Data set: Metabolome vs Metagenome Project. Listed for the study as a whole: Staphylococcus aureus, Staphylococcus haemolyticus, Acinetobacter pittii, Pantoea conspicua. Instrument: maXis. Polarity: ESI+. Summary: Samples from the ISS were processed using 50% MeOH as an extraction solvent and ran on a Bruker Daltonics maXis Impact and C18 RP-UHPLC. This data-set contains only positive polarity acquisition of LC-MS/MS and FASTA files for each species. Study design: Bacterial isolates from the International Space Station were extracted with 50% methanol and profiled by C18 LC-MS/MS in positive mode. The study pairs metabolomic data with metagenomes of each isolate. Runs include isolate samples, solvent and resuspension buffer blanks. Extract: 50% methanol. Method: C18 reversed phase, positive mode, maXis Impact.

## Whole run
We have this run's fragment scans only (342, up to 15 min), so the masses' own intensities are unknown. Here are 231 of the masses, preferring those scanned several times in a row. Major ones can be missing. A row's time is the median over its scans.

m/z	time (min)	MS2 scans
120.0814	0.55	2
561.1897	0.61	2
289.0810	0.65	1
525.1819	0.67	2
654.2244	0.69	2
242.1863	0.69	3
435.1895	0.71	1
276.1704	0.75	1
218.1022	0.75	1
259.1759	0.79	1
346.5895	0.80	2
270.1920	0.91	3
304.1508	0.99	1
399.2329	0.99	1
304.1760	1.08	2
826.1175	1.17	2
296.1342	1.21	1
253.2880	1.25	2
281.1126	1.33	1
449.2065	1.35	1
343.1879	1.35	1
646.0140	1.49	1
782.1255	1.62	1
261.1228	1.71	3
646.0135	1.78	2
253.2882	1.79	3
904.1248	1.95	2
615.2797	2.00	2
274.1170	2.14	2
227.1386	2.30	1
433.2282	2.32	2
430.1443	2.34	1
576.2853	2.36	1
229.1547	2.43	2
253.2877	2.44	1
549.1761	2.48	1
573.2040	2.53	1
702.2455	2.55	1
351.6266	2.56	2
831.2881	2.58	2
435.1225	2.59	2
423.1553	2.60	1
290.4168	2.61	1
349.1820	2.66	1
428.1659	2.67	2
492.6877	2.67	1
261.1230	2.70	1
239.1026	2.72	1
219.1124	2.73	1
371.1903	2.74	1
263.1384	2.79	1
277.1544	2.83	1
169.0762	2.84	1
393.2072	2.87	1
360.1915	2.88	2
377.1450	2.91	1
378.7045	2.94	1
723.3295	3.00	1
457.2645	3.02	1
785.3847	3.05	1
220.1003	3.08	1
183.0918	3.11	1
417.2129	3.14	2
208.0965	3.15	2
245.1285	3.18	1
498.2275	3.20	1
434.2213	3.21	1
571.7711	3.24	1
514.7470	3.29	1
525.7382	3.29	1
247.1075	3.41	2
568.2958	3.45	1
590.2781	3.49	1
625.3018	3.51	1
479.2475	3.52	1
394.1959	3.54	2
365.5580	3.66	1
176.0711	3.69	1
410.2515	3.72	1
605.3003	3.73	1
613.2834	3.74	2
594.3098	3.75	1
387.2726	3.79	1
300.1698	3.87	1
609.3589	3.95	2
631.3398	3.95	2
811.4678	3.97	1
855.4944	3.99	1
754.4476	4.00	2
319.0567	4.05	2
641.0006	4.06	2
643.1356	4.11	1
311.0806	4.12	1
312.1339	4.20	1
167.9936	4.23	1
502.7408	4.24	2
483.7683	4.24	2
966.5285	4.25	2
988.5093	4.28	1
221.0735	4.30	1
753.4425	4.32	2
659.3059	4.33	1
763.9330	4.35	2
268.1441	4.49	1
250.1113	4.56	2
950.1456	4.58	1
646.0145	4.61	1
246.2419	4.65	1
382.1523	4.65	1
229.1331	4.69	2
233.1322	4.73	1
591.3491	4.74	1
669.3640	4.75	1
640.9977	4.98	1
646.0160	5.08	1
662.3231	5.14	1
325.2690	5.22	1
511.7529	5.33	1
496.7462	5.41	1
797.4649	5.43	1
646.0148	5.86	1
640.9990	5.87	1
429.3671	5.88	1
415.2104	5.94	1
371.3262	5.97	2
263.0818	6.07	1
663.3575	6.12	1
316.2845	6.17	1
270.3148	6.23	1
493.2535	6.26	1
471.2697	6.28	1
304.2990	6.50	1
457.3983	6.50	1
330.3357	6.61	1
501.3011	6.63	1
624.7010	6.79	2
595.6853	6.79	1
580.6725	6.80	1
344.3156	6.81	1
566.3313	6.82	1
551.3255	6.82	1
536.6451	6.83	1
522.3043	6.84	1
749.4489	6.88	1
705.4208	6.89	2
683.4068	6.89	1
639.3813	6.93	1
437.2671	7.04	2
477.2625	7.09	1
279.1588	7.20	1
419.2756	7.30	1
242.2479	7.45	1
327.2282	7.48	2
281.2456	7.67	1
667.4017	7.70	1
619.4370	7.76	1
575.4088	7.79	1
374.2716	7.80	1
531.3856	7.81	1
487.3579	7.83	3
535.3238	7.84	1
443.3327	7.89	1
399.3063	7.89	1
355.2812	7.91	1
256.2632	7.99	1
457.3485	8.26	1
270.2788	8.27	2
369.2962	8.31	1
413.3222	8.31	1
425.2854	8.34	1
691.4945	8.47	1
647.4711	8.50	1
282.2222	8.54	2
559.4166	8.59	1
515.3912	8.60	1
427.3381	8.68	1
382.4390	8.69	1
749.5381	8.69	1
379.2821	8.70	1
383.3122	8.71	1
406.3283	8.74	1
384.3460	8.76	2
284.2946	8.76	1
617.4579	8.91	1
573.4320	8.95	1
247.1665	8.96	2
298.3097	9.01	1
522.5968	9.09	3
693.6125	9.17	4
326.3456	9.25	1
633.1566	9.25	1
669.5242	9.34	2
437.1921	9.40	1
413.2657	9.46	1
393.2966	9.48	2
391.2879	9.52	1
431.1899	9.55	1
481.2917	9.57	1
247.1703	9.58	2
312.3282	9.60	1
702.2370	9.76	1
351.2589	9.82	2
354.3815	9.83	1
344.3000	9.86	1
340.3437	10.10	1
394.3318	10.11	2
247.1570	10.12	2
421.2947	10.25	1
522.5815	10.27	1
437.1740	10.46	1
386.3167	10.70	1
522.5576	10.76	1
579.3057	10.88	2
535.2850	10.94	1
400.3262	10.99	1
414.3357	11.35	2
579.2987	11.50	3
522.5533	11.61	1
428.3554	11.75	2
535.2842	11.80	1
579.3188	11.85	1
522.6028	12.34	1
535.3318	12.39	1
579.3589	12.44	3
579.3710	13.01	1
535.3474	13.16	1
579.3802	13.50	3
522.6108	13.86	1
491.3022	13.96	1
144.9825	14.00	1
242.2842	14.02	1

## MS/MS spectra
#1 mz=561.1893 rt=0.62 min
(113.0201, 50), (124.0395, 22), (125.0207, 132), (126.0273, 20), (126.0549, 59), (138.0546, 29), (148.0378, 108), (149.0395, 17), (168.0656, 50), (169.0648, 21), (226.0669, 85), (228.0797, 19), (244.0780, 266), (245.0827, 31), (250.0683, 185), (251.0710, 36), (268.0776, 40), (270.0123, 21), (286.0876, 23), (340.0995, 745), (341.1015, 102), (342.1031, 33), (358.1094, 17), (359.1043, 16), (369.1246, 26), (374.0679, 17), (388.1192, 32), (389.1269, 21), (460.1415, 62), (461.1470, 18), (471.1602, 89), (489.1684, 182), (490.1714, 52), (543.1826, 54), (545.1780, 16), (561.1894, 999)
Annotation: Likely formula C21H34N2O14 ([M+Na]+, ion C21H34N2NaO14+). Class: Organooxygen compounds.
Chance of each structure for C21H34N2O14 [M+Na]+:
  CC(=O)NC1C(O)OC(CO)C(OC2OC(COC(C)=O)C(O)C(OC(C)C(=O)O)C2NC(C)=O)C1O (in silico) 13%
  (NAG)(DAM)-None, CC(=O)NC1C(OC2C(COC(C)=O)OC(O)C(NC(C)=O)C2OC(C)C(=O)O)OC(CO)C(O)C1O 12%
  (DAG)(NAM)-None, CC(=O)NC1C(OC2C(CO)OC(O)C(NC(C)=O)C2OC(C)C(=O)O)OC(COC(C)=O)C(O)C1O 4%
  something else 71%
Peak assignments:
  m/z 561.1894 C21H34N2NaO14+ (precursor)
  m/z 388.1192 C14H23NNaO10+
  m/z 340.0995 C13H19NNaO8+
  m/z 268.0776 C10H15NNaO6+
  m/z 250.0683 C10H13NNaO5+
  m/z 244.0780 C8H15NNaO6+
  m/z 226.0669 C8H13NNaO5+
  m/z 168.0656 C8H10NO3+
  m/z 126.0549 C6H8NO2+
  m/z 125.0207 C4H6NaO3+
  m/z 113.0201 C3H6NaO3+

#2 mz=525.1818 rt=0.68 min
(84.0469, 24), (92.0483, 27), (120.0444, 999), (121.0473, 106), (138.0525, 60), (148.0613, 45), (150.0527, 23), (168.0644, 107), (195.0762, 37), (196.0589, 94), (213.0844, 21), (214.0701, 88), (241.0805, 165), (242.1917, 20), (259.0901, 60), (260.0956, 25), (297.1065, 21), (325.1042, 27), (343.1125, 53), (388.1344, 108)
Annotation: [M+H]+ of C22H28N4O11; best candidate, uncertain: Nc1ccc(C(=O)NC(CCC(=O)NC(CCC(=O)NC(CCC(=O)O)C(=O)O)C(=O)O)C(=O)O)cc1. Class: Carboxylic acids and derivatives.
Chance of each structure for C22H28N4O11 [M+H]+:
  Nc1ccc(C(=O)NC(CCC(=O)NC(CCC(=O)NC(CCC(=O)O)C(=O)O)C(=O)O)C(=O)O)cc1 67%
  something else 33%
Peak assignments:
  m/z 388.1344 C15H22N3O9+
  m/z 343.1125 C14H19N2O8+
  m/z 241.0805 C10H13N2O5+
  m/z 214.0701 C9H12NO5+
  m/z 168.0644 C8H10NO3+
  m/z 148.0613 C5H10NO4+
  m/z 120.0444 C7H6NO+

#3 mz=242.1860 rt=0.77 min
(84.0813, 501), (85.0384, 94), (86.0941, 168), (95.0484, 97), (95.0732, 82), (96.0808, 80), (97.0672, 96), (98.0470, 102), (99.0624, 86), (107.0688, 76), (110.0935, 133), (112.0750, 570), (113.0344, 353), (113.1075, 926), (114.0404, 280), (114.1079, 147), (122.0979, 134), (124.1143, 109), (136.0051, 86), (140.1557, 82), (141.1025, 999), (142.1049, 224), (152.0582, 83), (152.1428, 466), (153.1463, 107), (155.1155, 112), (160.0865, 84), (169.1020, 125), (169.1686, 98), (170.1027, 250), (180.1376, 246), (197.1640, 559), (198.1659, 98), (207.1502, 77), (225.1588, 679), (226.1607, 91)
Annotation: Likely formula C12H23N3O2 ([M+H]+, ion C12H24N3O2+). Class: Carboxylic acids and derivatives.
Chance of each structure for C12H23N3O2 [M+H]+:
  3-(4-aminobutyl)-6-(2-methylpropyl)piperazine-2,5-dione, CC(C)CC1NC(=O)C(CCCCN)NC1=O 27%
  3-(4-aminobutyl)-6-[(2S)-butan-2-yl]piperazine-2,5-dione, CCC(C)C1NC(=O)C(CCCCN)NC1=O (in silico) 8%
  something else 65%
Peak assignments:
  m/z 225.1588 C12H21N2O2+ (NH3 lost)
  m/z 207.1502 C12H19N2O+ (H2O + NH3 lost)
  m/z 197.1640 C11H21N2O+ (CH3NO lost)
  m/z 180.1376 C11H18NO+ (CH6N2O lost)
  m/z 152.1428 C10H18N+ (C2H6N2O2 lost)
  m/z 141.1025 C7H13N2O+
  m/z 113.1075 C6H13N2+
  m/z 113.0344 C4H5N2O2+
  m/z 112.0750 C6H10NO+
  m/z 96.0808 C6H10N+
  m/z 95.0484 C6H7O+
  m/z 84.0813 C5H10N+

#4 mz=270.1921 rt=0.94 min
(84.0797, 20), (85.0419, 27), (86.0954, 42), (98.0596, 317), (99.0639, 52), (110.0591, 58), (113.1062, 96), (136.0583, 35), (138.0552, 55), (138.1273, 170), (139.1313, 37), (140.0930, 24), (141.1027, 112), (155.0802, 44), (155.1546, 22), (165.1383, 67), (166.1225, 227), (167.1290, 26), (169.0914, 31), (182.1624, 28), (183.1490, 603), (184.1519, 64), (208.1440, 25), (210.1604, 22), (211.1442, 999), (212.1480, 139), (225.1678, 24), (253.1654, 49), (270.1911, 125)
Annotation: Likely formula C12H23N5O2 ([M+H]+, ion C12H24N5O2+). Class: Carboxylic acids and derivatives.
Chance of each structure for C12H23N5O2 [M+H]+:
  cyclo(L-Leu-Arg), CC(C)CC1NC(=O)C(CCCNC(=N)N)NC1=O 44%
  CCC(C)C1NC(=O)C(CCCNC(=N)N)NC1=O (in silico) 7%
  something else 49%
Peak assignments:
  m/z 270.1911 C12H24N5O2+ (precursor)
  m/z 253.1654 C12H21N4O2+ (NH3 lost)
  m/z 211.1442 C11H19N2O2+ (CH5N3 lost)
  m/z 183.1490 C10H19N2O+ (C2H5N3O lost)
  m/z 166.1225 C10H16NO+
  m/z 165.1383 C10H17N2+
  m/z 141.1027 C7H13N2O+
  m/z 138.1273 C9H16N+
  m/z 138.0552 C7H8NO2+
  m/z 113.1062 C6H13N2+
  m/z 110.0591 C6H8NO+
  m/z 98.0596 C5H8NO+
  m/z 86.0954 C5H12N+

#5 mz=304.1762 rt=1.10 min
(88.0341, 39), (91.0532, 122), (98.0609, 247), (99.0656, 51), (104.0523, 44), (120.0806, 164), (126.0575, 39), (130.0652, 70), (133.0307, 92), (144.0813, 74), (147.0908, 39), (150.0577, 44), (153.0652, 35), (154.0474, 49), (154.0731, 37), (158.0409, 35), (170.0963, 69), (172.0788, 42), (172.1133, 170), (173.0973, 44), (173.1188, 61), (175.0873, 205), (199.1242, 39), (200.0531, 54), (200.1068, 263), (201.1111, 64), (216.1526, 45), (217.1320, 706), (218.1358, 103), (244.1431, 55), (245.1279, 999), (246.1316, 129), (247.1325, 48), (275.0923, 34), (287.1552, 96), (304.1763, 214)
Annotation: [M+H]+ of C15H21N5O2; probably N=C(N)NCCCC1NC(=O)C(Cc2ccccc2)NC1=O or a near isomer. Class: Carboxylic acids and derivatives.
Peak assignments:
  m/z 304.1763 C15H22N5O2+ (precursor)
  m/z 245.1279 C14H17N2O2+ (CH5N3 lost)
  m/z 244.1431 C14H18N3O+ (CH4N2O lost)
  m/z 200.1068 C13H14NO+
  m/z 175.0873 C10H11N2O+
  m/z 170.0963 C12H12N+
  m/z 144.0813 C10H10N+
  m/z 130.0652 C9H8N+
  m/z 120.0806 C8H10N+
  m/z 98.0609 C5H8NO+
  m/z 91.0532 C7H7+

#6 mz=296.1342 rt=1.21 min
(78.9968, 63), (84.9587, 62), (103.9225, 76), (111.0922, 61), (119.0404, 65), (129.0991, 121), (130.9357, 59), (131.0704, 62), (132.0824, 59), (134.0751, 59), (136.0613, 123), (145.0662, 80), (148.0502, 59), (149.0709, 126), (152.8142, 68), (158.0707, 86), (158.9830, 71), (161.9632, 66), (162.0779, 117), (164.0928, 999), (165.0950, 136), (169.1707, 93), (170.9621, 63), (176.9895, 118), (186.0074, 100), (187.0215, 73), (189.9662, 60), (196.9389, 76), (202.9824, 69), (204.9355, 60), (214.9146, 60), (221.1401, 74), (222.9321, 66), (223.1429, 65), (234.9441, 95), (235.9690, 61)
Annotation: Tentatively n6-ethyladenosine, CCNc1ncnc2c1ncn2C1OC(CO)C(O)C1O or a related isomer (C12H17N5O4, [M+H]+). A better scan would help confirm this.
Chance of each structure for C12H17N5O4 [M+H]+:
  n6-ethyladenosine, CCNc1ncnc2c1ncn2C1OC(CO)C(O)C1O 41%
  something else 59%
Peak assignments:
  m/z 221.1401 C11H17N4O+ (CHNO3 lost)
  m/z 164.0928 C7H10N5+
  m/z 162.0779 C7H8N5+
  m/z 158.0707 C9H8N3+
  m/z 149.0709 C8H9N2O+
  m/z 148.0502 C7H6N3O+
  m/z 136.0613 C5H6N5+
  m/z 131.0704 C6H11O3+
  m/z 111.0922 C6H11N2+

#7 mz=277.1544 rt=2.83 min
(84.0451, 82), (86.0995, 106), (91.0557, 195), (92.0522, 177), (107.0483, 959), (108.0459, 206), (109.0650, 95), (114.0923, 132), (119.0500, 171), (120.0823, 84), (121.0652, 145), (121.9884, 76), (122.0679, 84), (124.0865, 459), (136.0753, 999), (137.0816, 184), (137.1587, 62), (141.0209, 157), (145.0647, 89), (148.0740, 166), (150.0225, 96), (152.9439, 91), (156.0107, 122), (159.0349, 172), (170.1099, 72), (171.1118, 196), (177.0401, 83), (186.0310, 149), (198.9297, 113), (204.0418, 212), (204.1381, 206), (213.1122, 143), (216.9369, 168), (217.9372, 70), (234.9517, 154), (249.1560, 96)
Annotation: Tentatively Cyclo(Tyr-Leu), CC(C)CC1NC(=O)C(Cc2ccc(O)cc2)NC1=O or a related isomer (C15H20N2O3, [M+H]+).

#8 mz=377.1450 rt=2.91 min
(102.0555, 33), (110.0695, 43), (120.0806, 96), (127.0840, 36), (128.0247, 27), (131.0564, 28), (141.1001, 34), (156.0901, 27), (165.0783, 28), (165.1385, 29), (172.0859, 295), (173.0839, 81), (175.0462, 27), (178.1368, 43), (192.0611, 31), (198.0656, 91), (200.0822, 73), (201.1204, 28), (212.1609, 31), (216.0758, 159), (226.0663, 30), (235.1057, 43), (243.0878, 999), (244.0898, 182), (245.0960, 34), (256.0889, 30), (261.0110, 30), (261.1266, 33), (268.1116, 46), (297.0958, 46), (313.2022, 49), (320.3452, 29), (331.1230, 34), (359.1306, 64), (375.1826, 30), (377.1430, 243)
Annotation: Likely Riboflavin, Cc1cc2nc3c(=O)[nH]c(=O)nc-3n(CC(O)C(O)C(O)CO)c2cc1C (C17H20N4O6, [M+H]+). Class: Pteridines and derivatives.
Chance of each structure for C17H20N4O6 [M+H]+:
  Riboflavin, Cc1cc2nc3c(=O)[nH]c(=O)nc-3n(CC(O)C(O)C(O)CO)c2cc1C 90%
  something else 10%
Peak assignments:
  m/z 377.1430 C17H21N4O6+ (precursor)
  m/z 243.0878 C12H11N4O2+
  m/z 216.0758 C11H10N3O2+
  m/z 200.0822 C11H10N3O+
  m/z 198.0656 C11H8N3O+
  m/z 172.0859 C10H10N3+
  m/z 120.0806 C8H10N+

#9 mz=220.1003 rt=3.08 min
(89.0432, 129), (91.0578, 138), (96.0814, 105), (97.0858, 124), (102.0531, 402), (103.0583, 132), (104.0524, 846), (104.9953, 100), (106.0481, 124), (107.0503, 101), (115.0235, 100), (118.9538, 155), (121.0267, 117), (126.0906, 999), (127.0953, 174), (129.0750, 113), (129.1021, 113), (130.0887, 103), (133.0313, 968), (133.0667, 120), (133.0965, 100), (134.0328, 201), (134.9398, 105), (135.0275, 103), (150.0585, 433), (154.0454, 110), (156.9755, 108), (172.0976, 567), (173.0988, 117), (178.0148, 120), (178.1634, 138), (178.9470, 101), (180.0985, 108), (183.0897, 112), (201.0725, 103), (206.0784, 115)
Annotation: Likely Met-C4:0, CCCC(=O)NC(CCSC)C(=O)O (C9H17NO3S, [M+H]+). Class: Carboxylic acids and derivatives.
Chance of each structure for C9H17NO3S [M+H]+:
  Met-C4:0, CCCC(=O)NC(CCSC)C(=O)O 79%
  something else 21%
Peak assignments:
  m/z 172.0976 C8H14NO3+ (CH4S lost)
  m/z 154.0454 C8H10OS+•
  m/z 150.0585 C5H12NO2S+ (C4H6O lost)
  m/z 133.0313 C5H9O2S+ (C4H9NO lost)
  m/z 126.0906 C7H12NO+ (C2H6O2S lost)
  m/z 104.0524 C4H10NS+
  m/z 96.0814 C6H10N+
  m/z 91.0578 C4H11S+

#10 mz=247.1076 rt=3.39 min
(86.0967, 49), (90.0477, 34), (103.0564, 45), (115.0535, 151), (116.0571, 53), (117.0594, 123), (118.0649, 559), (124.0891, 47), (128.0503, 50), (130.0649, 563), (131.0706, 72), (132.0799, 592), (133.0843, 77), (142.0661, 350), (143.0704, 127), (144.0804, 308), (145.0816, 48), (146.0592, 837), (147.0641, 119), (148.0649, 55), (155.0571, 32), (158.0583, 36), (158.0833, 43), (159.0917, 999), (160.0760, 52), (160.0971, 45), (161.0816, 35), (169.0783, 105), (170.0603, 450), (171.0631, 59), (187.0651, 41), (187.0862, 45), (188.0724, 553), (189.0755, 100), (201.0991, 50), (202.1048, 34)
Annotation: N-Acetyltryptophan, C13H14N2O3, [M+H]+, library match (level 2). SMILES CC(=O)NC(Cc1c[nH]c2ccccc12)C(=O)O. Belongs to Organic acids and derivatives / Carboxylic acids and derivatives.
Peak assignments:
  m/z 187.0862 C11H11N2O+ (C2H4O2 lost)
  m/z 170.0603 C11H8NO+ (C2H7NO2 lost)
  m/z 160.0760 C10H10NO+ (C3H5NO2 lost)
  m/z 159.0917 C10H11N2+ tryptophan immonium
  m/z 146.0592 C9H8NO+
  m/z 144.0804 C10H10N+
  m/z 132.0799 C9H10N+
  m/z 130.0649 C9H8N+ indolylmethyl (quinolinium)
  m/z 118.0649 C8H8N+
  m/z 115.0535 C9H7+

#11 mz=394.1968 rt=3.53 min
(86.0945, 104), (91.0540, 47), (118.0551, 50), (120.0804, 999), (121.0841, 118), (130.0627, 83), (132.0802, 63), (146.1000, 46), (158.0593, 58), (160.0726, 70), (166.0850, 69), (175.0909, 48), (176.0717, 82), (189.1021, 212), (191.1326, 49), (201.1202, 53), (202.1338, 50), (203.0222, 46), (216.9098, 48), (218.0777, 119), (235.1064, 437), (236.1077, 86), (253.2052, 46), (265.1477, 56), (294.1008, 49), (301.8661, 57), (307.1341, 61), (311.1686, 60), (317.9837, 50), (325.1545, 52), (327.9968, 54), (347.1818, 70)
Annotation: Likely formula C19H27N3O6 ([M+H]+, ion C19H28N3O6+).
Chance of each structure for C19H27N3O6 [M+H]+:
  Phe-Asp-Leu, CC(C)CC(NC(=O)C(CC(=O)O)NC(=O)C(N)Cc1ccccc1)C(=O)O 14%
  Asp-Phe-Ile, CCC(C)C(NC(=O)C(Cc1ccccc1)NC(=O)C(N)CC(=O)O)C(=O)O 10%
  Phe-Asp-Ile, CCC(C)C(NC(=O)C(CC(=O)O)NC(=O)C(N)Cc1ccccc1)C(=O)O 8%
  Asp-Phe-Leu, CC(C)CC(NC(=O)C(Cc1ccccc1)NC(=O)C(N)CC(=O)O)C(=O)O 8%
  Leu-Phe-Asp, CC(C)CC(N)C(=O)NC(Cc1ccccc1)C(=O)NC(CC(=O)O)C(=O)O 4%
  something else 56%
Peak assignments:
  m/z 235.1064 C12H15N2O3+
  m/z 218.0777 C7H12N3O5+
  m/z 202.1338 C12H16N3+
  m/z 189.1021 C11H13N2O+
  m/z 166.0850 C9H12NO2+
  m/z 158.0593 C10H8NO+
  m/z 132.0802 C9H10N+
  m/z 120.0804 C8H10N+
  m/z 91.0540 C7H7+

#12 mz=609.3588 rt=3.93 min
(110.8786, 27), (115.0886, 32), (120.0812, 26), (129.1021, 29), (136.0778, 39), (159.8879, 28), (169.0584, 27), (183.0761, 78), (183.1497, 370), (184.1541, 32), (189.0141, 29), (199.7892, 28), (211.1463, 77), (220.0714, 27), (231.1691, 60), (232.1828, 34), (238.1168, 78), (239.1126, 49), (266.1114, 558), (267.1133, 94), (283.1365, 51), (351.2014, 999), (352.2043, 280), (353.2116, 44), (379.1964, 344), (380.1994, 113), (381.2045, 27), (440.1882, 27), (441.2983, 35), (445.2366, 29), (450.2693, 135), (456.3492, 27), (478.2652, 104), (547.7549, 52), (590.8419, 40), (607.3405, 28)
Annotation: Likely formula C29H48N6O8 ([M+H]+, ion C29H49N6O8+).
Peak assignments:
  m/z 478.2652 C23H36N5O6+
  m/z 450.2693 C22H36N5O5+
  m/z 379.1964 C18H27N4O5+
  m/z 283.1365 C7H19N6O6+
  m/z 231.1691 C11H23N2O3+
  m/z 183.1497 C10H19N2O+
  m/z 183.0761 C8H11N2O3+

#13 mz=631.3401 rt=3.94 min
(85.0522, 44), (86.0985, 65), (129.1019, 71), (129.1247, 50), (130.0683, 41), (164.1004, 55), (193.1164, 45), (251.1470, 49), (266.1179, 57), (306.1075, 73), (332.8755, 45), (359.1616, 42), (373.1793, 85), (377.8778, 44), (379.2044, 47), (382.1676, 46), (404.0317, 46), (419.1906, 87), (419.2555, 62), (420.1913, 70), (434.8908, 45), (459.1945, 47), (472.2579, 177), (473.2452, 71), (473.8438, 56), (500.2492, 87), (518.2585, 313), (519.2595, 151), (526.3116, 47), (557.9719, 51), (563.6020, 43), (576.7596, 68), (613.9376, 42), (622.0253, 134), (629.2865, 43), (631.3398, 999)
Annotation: Comes out with scan 12, and together they fit one molecule, C29H48N6O8, as [M+H]+ there and [M+Na]+ here. The ion is then C29H48N6NaO8+.
Peak assignments:
  m/z 631.3398 C29H48N6NaO8+ (precursor)
  m/z 459.1945 C19H28N6NaO6+
  m/z 382.1676 C14H25N5NaO6+
  m/z 373.1793 C12H26N6NaO6+
  m/z 359.1616 C19H23N2O5+
  m/z 266.1179 C17H16NO2+
  m/z 193.1164 C6H14N6Na+
  m/z 129.1019 C6H13N2O+

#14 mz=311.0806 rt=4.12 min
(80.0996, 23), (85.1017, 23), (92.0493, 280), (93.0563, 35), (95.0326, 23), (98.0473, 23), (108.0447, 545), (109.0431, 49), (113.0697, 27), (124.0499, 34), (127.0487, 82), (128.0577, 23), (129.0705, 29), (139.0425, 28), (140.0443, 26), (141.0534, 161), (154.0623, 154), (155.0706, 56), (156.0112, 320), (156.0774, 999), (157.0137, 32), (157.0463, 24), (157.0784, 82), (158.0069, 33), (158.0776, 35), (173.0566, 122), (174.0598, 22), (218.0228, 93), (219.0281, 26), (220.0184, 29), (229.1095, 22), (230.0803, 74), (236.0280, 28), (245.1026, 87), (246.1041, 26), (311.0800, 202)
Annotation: Likely Sulfadimethoxine, COc1cc(NS(=O)(=O)c2ccc(N)cc2)nc(OC)n1 (C12H14N4O4S, [M+H]+). Class: Benzene and substituted derivatives.
Chance of each structure for C12H14N4O4S [M+H]+:
  Sulfadimethoxine, COc1cc(NS(=O)(=O)c2ccc(N)cc2)nc(OC)n1 77%
  sulphamoprine, COc1cc(OC)nc(NS(=O)(=O)c2ccc(N)cc2)n1 9%
  Sulfadoxine, COc1ncnc(NS(=O)(=O)c2ccc(N)cc2)c1OC 5%
  something else 9%
Peak assignments:
  m/z 311.0800 C12H15N4O4S+ (precursor)
  m/z 245.1026 C12H13N4O2+ (H2O2S lost)
  m/z 218.0228 C6H8N3O4S+ (C6H7N lost)
  m/z 156.0774 C6H10N3O2+
  m/z 156.0112 C6H6NO2S+
  m/z 155.0706 C8H11O3+
  m/z 154.0623 C8H10O3+•
  m/z 141.0534 C5H7N3O2+•
  m/z 109.0431 C2H9N2OS+
  m/z 108.0447 C6H6NO+
  m/z 92.0493 C6H6N+

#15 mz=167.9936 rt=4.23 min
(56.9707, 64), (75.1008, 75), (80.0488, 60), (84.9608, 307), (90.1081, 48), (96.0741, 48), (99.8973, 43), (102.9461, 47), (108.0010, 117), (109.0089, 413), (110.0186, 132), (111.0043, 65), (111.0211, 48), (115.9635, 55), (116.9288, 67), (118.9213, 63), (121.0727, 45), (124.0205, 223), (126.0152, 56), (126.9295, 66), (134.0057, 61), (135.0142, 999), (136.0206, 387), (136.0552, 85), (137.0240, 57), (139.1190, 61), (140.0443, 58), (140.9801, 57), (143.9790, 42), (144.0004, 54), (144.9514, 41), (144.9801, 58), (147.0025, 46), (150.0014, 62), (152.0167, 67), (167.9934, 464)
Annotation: [M+H]+ of C7H5NS2; best candidate, uncertain: 2-Mercaptobenzothiazole, Sc1nc2ccccc2s1. This spectrum alone may not be enough to confirm it.
Chance of each structure for C7H5NS2 [M+H]+:
  2-Mercaptobenzothiazole, Sc1nc2ccccc2s1 63%
  something else 37%
Peak assignments:
  m/z 167.9934 C7H6NS2+ (precursor)
  m/z 136.0206 C7H6NS+ (S lost)
  m/z 135.0142 C7H5NS+•
  m/z 134.0057 C7H4NS+ (H2S lost)
  m/z 124.0205 C6H6NS+ (CS lost)
  m/z 110.0186 C6H6S+•

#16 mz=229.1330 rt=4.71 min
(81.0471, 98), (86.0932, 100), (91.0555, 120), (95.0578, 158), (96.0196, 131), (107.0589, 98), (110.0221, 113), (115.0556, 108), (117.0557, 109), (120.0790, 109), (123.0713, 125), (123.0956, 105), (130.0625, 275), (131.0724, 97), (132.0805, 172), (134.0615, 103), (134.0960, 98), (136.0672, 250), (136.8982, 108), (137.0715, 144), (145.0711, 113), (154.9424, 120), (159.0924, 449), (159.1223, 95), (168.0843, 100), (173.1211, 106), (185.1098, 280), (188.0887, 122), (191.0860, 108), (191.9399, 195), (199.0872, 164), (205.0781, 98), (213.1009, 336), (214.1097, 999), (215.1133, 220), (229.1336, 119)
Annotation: Likely formula C14H16N2O ([M+H]+, ion C14H17N2O+). Some main peaks are unassigned, so the spectrum may be mixed.

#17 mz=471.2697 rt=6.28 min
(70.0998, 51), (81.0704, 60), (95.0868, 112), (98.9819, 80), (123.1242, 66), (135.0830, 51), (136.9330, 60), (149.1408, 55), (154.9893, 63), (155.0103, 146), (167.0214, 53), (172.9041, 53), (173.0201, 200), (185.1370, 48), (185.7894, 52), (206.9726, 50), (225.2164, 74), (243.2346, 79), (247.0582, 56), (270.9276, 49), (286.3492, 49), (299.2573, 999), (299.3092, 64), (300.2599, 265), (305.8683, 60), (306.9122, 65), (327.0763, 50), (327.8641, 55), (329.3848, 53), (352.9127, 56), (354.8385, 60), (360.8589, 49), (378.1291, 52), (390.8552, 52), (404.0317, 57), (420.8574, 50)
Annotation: Probably LPG 15:0, C21H43O9P, as [M+H]+.
Peak assignments:
  m/z 299.2573 C18H35O3+
  m/z 247.0582 C6H16O8P+
  m/z 173.0201 C3H10O6P+
  m/z 155.0103 C3H8O5P+
  m/z 154.9893 C6H4O3P+
  m/z 81.0704 C6H9+

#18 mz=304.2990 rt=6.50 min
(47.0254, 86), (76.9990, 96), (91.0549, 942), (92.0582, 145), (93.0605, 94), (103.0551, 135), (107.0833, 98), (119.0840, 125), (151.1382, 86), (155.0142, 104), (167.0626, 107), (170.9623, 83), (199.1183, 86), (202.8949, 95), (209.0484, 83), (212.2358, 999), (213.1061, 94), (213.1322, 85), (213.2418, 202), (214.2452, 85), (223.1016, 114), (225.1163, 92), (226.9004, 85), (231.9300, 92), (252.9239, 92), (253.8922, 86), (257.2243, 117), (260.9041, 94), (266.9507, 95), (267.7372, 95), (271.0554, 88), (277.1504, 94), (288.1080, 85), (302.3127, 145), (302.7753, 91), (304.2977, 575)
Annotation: Tentatively Benzododecinium, CCCCCCCCCCCC[N+](C)(C)Cc1ccccc1 or a related isomer (C21H38N, [M]+). Class: Benzene and substituted derivatives.
Peak assignments:
  m/z 304.2977 C21H38N+ (precursor)
  m/z 212.2358 C14H30N+ (C7H8 lost)
  m/z 103.0551 C8H7+
  m/z 91.0549 C7H7+

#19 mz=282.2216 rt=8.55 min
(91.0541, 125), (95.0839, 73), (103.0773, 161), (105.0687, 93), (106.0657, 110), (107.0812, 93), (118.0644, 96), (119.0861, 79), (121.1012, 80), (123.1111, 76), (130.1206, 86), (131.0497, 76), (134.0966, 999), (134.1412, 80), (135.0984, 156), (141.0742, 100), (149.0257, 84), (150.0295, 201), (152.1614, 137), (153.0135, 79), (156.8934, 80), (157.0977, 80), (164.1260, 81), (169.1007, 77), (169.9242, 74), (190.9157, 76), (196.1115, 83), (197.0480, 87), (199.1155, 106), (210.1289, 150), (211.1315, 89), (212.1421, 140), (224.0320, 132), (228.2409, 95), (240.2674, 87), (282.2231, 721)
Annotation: Likely formula C20H27N ([M+H]+, ion C20H28N+).
Chance of each structure for C20H27N [M+H]+:
  Alverine, CCN(CCCc1ccccc1)CCCc1ccccc1 11%
  DBDPA, CC(C)(C)c1ccc(Nc2ccc(C(C)(C)C)cc2)cc1 5%
  something else 84%
Peak assignments:
  m/z 282.2231 C20H28N+ (precursor)
  m/z 212.1421 C15H18N+ (C5H10 lost)
  m/z 196.1115 C14H14N+ (C6H14 lost)
  m/z 169.1007 C13H13+
  m/z 134.0966 C9H12N+
  m/z 121.1012 C9H13+
  m/z 119.0861 C9H11+
  m/z 118.0644 C8H8N+
  m/z 106.0657 C7H8N+
  m/z 91.0541 C7H7+

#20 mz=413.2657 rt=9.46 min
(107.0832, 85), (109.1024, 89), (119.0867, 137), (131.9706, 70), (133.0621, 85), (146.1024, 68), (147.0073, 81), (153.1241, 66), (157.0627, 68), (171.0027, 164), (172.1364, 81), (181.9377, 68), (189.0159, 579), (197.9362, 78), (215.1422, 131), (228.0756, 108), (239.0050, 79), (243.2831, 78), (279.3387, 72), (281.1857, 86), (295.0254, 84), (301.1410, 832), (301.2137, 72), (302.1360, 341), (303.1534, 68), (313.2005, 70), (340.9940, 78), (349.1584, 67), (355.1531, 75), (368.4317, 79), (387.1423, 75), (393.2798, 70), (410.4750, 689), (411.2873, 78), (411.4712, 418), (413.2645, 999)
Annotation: Tentatively Dioctyl Phthalate, CCCCCCCCOC(=O)c1ccccc1C(=O)OCCCCCCCC or a related isomer (C24H38O4, [M+Na]+).

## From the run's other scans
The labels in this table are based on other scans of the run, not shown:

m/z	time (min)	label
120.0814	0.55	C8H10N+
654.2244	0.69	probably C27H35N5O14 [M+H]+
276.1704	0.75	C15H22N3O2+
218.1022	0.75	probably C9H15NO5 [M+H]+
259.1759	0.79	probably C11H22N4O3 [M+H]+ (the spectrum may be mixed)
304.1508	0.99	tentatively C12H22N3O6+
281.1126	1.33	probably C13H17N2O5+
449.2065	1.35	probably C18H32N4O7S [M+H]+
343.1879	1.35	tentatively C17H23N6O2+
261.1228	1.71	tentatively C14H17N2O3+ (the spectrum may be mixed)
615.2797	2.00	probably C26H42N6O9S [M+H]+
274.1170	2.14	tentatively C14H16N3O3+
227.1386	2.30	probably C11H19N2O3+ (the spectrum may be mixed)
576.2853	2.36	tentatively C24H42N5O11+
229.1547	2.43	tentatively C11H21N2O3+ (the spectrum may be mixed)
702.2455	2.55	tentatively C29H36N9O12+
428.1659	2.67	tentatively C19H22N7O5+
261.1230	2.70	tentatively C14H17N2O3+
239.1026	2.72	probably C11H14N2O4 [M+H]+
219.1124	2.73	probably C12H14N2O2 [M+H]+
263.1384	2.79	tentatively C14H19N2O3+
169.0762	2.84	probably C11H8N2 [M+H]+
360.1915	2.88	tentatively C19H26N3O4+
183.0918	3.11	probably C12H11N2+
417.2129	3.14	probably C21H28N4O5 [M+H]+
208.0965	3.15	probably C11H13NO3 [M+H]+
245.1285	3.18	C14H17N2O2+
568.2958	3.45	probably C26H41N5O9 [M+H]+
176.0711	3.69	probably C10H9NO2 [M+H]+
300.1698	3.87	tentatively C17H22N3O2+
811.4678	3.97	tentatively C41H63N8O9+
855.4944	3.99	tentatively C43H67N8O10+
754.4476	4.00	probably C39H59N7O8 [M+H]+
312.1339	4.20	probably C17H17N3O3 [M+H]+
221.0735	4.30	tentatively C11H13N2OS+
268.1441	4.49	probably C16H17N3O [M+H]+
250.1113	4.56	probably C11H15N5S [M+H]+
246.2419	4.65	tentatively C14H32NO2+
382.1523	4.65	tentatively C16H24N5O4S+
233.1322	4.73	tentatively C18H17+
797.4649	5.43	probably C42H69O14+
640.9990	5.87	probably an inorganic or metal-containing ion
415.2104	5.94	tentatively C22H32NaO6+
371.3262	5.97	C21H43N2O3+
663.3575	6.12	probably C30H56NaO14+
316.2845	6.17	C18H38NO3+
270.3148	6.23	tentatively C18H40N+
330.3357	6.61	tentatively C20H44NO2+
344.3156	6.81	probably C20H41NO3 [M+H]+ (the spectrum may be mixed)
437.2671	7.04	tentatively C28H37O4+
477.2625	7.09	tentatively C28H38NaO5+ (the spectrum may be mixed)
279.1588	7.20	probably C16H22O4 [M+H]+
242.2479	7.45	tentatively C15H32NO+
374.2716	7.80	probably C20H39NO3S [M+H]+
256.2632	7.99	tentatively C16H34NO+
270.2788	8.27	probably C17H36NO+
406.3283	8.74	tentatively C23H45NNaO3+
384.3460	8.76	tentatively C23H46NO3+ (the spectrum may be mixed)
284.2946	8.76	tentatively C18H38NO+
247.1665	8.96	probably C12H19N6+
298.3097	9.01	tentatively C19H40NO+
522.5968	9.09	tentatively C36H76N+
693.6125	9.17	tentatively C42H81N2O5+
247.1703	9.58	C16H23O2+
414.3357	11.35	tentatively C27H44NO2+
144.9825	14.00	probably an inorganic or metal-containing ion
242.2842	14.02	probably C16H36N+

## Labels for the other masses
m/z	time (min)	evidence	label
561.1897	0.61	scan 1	probably C21H34N2O14 [M+Na]+
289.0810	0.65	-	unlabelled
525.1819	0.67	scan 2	tentatively Nc1ccc(C(=O)NC(CCC(=O)NC(CCC(=O)NC(CCC(=O)O)C(=O)O)C(=O)O)C(=O)O)cc1, C22H28N4O11 [M+H]+
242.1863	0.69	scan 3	probably C12H23N3O2 [M+H]+
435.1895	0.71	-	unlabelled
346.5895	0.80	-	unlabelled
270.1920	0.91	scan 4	probably C12H23N5O2 [M+H]+
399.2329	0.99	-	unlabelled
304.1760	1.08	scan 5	likely N=C(N)NCCCC1NC(=O)C(Cc2ccccc2)NC1=O or an isomer, C15H21N5O2 [M+H]+
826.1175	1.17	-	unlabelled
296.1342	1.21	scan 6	tentatively n6-ethyladenosine or an isomer, C12H17N5O4 [M+H]+
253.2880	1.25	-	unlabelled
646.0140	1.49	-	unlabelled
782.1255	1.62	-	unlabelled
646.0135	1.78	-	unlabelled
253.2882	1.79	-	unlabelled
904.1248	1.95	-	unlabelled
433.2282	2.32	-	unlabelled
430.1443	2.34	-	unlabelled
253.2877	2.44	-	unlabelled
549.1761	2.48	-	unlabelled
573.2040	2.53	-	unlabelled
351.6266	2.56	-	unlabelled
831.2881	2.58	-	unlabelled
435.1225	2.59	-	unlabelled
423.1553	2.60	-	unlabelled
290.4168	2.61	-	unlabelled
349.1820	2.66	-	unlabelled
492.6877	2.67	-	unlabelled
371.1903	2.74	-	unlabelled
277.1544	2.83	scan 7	tentatively Cyclo(Tyr-Leu) or an isomer, C15H20N2O3 [M+H]+
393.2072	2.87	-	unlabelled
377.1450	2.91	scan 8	likely Riboflavin, C17H20N4O6 [M+H]+
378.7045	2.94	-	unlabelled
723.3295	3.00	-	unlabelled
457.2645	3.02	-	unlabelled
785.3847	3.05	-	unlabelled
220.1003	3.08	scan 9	likely Met-C4:0, C9H17NO3S [M+H]+
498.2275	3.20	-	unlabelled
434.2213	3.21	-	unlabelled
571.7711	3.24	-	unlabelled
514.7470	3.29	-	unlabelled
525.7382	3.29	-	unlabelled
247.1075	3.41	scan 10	putatively N-Acetyltryptophan, C13H14N2O3 [M+H]+
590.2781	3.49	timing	probably [M+Na]+ of the molecule that gives 568.2958 (C26H41N5O9)
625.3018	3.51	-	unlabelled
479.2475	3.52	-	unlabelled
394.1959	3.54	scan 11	probably C19H27N3O6 [M+H]+
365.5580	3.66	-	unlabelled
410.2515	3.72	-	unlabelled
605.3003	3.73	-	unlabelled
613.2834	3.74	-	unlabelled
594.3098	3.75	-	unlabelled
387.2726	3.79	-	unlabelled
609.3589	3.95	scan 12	probably C29H48N6O8 [M+H]+
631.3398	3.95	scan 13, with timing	probably [M+Na]+ of the molecule that gives 609.3589 (C29H48N6O8)
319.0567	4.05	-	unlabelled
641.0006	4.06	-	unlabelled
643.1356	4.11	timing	probably [2M+Na]+ of the molecule that gives 311.0806 (likely Sulfadimethoxine), often an added standard
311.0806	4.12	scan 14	likely Sulfadimethoxine, C12H14N4O4S [M+H]+, often an added standard
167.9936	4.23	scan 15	tentatively 2-Mercaptobenzothiazole, C7H5NS2 [M+H]+, usually a lab contaminant
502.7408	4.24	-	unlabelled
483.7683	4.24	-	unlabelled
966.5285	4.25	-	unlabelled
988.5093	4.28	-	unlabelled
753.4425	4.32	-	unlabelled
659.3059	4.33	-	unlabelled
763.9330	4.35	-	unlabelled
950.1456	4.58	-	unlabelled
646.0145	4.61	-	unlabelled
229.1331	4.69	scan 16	probably C14H16N2O [M+H]+ (the spectrum may be mixed)
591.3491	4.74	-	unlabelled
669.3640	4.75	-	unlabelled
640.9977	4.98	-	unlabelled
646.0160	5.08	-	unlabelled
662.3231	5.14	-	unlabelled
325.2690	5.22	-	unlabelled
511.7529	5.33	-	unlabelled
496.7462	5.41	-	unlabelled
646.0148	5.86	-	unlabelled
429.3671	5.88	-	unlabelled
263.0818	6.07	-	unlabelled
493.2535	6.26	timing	probably [M+Na]+ of the molecule that gives 471.2697 (likely LPG 15:0)
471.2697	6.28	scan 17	likely LPG 15:0, C21H43O9P [M+H]+
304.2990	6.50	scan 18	tentatively Benzododecinium or an isomer, C21H38N [M]+, usually a lab contaminant
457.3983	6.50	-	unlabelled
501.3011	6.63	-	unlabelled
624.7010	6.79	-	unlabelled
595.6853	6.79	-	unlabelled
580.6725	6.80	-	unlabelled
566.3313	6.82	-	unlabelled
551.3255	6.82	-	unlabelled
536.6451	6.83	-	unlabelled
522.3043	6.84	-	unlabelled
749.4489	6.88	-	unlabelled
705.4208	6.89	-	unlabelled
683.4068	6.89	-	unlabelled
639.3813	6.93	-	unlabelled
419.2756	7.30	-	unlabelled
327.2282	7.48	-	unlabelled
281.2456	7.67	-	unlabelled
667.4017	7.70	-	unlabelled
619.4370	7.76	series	likely an ethoxylated polymer, one of a series 44.026 Da apart in neutral mass
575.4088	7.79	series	likely an ethoxylated polymer, one of a series 44.026 Da apart in neutral mass
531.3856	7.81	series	likely an ethoxylated polymer, one of a series 44.026 Da apart in neutral mass
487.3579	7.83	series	likely an ethoxylated polymer, one of a series 44.026 Da apart in neutral mass
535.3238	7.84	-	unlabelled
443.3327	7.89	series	likely an ethoxylated polymer, one of a series 44.026 Da apart in neutral mass
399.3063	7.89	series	likely an ethoxylated polymer, one of a series 44.026 Da apart in neutral mass
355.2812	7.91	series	likely an ethoxylated polymer, one of a series 44.026 Da apart in neutral mass
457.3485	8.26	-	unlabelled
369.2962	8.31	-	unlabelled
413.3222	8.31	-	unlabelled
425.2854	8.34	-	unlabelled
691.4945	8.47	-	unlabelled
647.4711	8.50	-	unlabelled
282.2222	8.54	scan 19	probably C20H27N [M+H]+
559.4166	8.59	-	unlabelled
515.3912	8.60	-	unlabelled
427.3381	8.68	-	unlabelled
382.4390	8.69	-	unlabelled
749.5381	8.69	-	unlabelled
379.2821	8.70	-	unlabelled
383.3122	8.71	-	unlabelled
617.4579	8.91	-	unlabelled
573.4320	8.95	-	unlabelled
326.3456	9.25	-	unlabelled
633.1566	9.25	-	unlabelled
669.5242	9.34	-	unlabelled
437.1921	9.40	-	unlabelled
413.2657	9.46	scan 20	tentatively Dioctyl Phthalate or an isomer, C24H38O4 [M+Na]+, usually a lab contaminant
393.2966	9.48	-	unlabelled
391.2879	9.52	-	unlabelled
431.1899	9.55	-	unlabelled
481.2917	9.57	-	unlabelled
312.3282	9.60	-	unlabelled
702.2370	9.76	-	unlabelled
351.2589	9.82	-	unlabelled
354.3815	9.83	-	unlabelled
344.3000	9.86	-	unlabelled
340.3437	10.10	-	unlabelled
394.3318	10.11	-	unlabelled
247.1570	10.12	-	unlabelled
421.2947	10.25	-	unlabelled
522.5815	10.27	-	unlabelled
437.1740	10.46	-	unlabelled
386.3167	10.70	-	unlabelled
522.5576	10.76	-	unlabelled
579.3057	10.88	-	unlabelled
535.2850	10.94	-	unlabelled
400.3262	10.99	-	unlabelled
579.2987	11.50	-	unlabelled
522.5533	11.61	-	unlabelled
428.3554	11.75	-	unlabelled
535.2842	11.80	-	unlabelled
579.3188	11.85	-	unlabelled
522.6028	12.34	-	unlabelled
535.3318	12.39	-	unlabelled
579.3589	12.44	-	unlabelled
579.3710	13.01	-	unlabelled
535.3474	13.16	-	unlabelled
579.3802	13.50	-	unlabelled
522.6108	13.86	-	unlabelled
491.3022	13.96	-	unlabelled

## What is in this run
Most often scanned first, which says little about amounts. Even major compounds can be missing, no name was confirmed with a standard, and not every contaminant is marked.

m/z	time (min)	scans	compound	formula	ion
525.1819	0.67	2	tentatively Nc1ccc(C(=O)NC(CCC(=O)NC(CCC(=O)NC(CCC(=O)O)C(=O)O)C(=O)O)C(=O)O)cc1	C22H28N4O11	[M+H]+
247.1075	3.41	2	putatively N-Acetyltryptophan	C13H14N2O3	[M+H]+
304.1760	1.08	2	likely N=C(N)NCCCC1NC(=O)C(Cc2ccccc2)NC1=O or an isomer	C15H21N5O2	[M+H]+
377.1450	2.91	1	likely Riboflavin	C17H20N4O6	[M+H]+
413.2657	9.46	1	tentatively Dioctyl Phthalate or an isomer, usually a lab contaminant	C24H38O4	[M+Na]+
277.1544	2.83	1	tentatively Cyclo(Tyr-Leu) or an isomer	C15H20N2O3	[M+H]+
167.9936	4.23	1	tentatively 2-Mercaptobenzothiazole, usually a lab contaminant	C7H5NS2	[M+H]+
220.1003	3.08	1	likely Met-C4:0	C9H17NO3S	[M+H]+
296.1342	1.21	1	tentatively n6-ethyladenosine or an isomer	C12H17N5O4	[M+H]+
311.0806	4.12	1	likely Sulfadimethoxine, often an added standard	C12H14N4O4S	[M+H]+
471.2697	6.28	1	likely LPG 15:0	C21H43O9P	[M+H]+
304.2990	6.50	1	tentatively Benzododecinium or an isomer, usually a lab contaminant	C21H38N	[M]+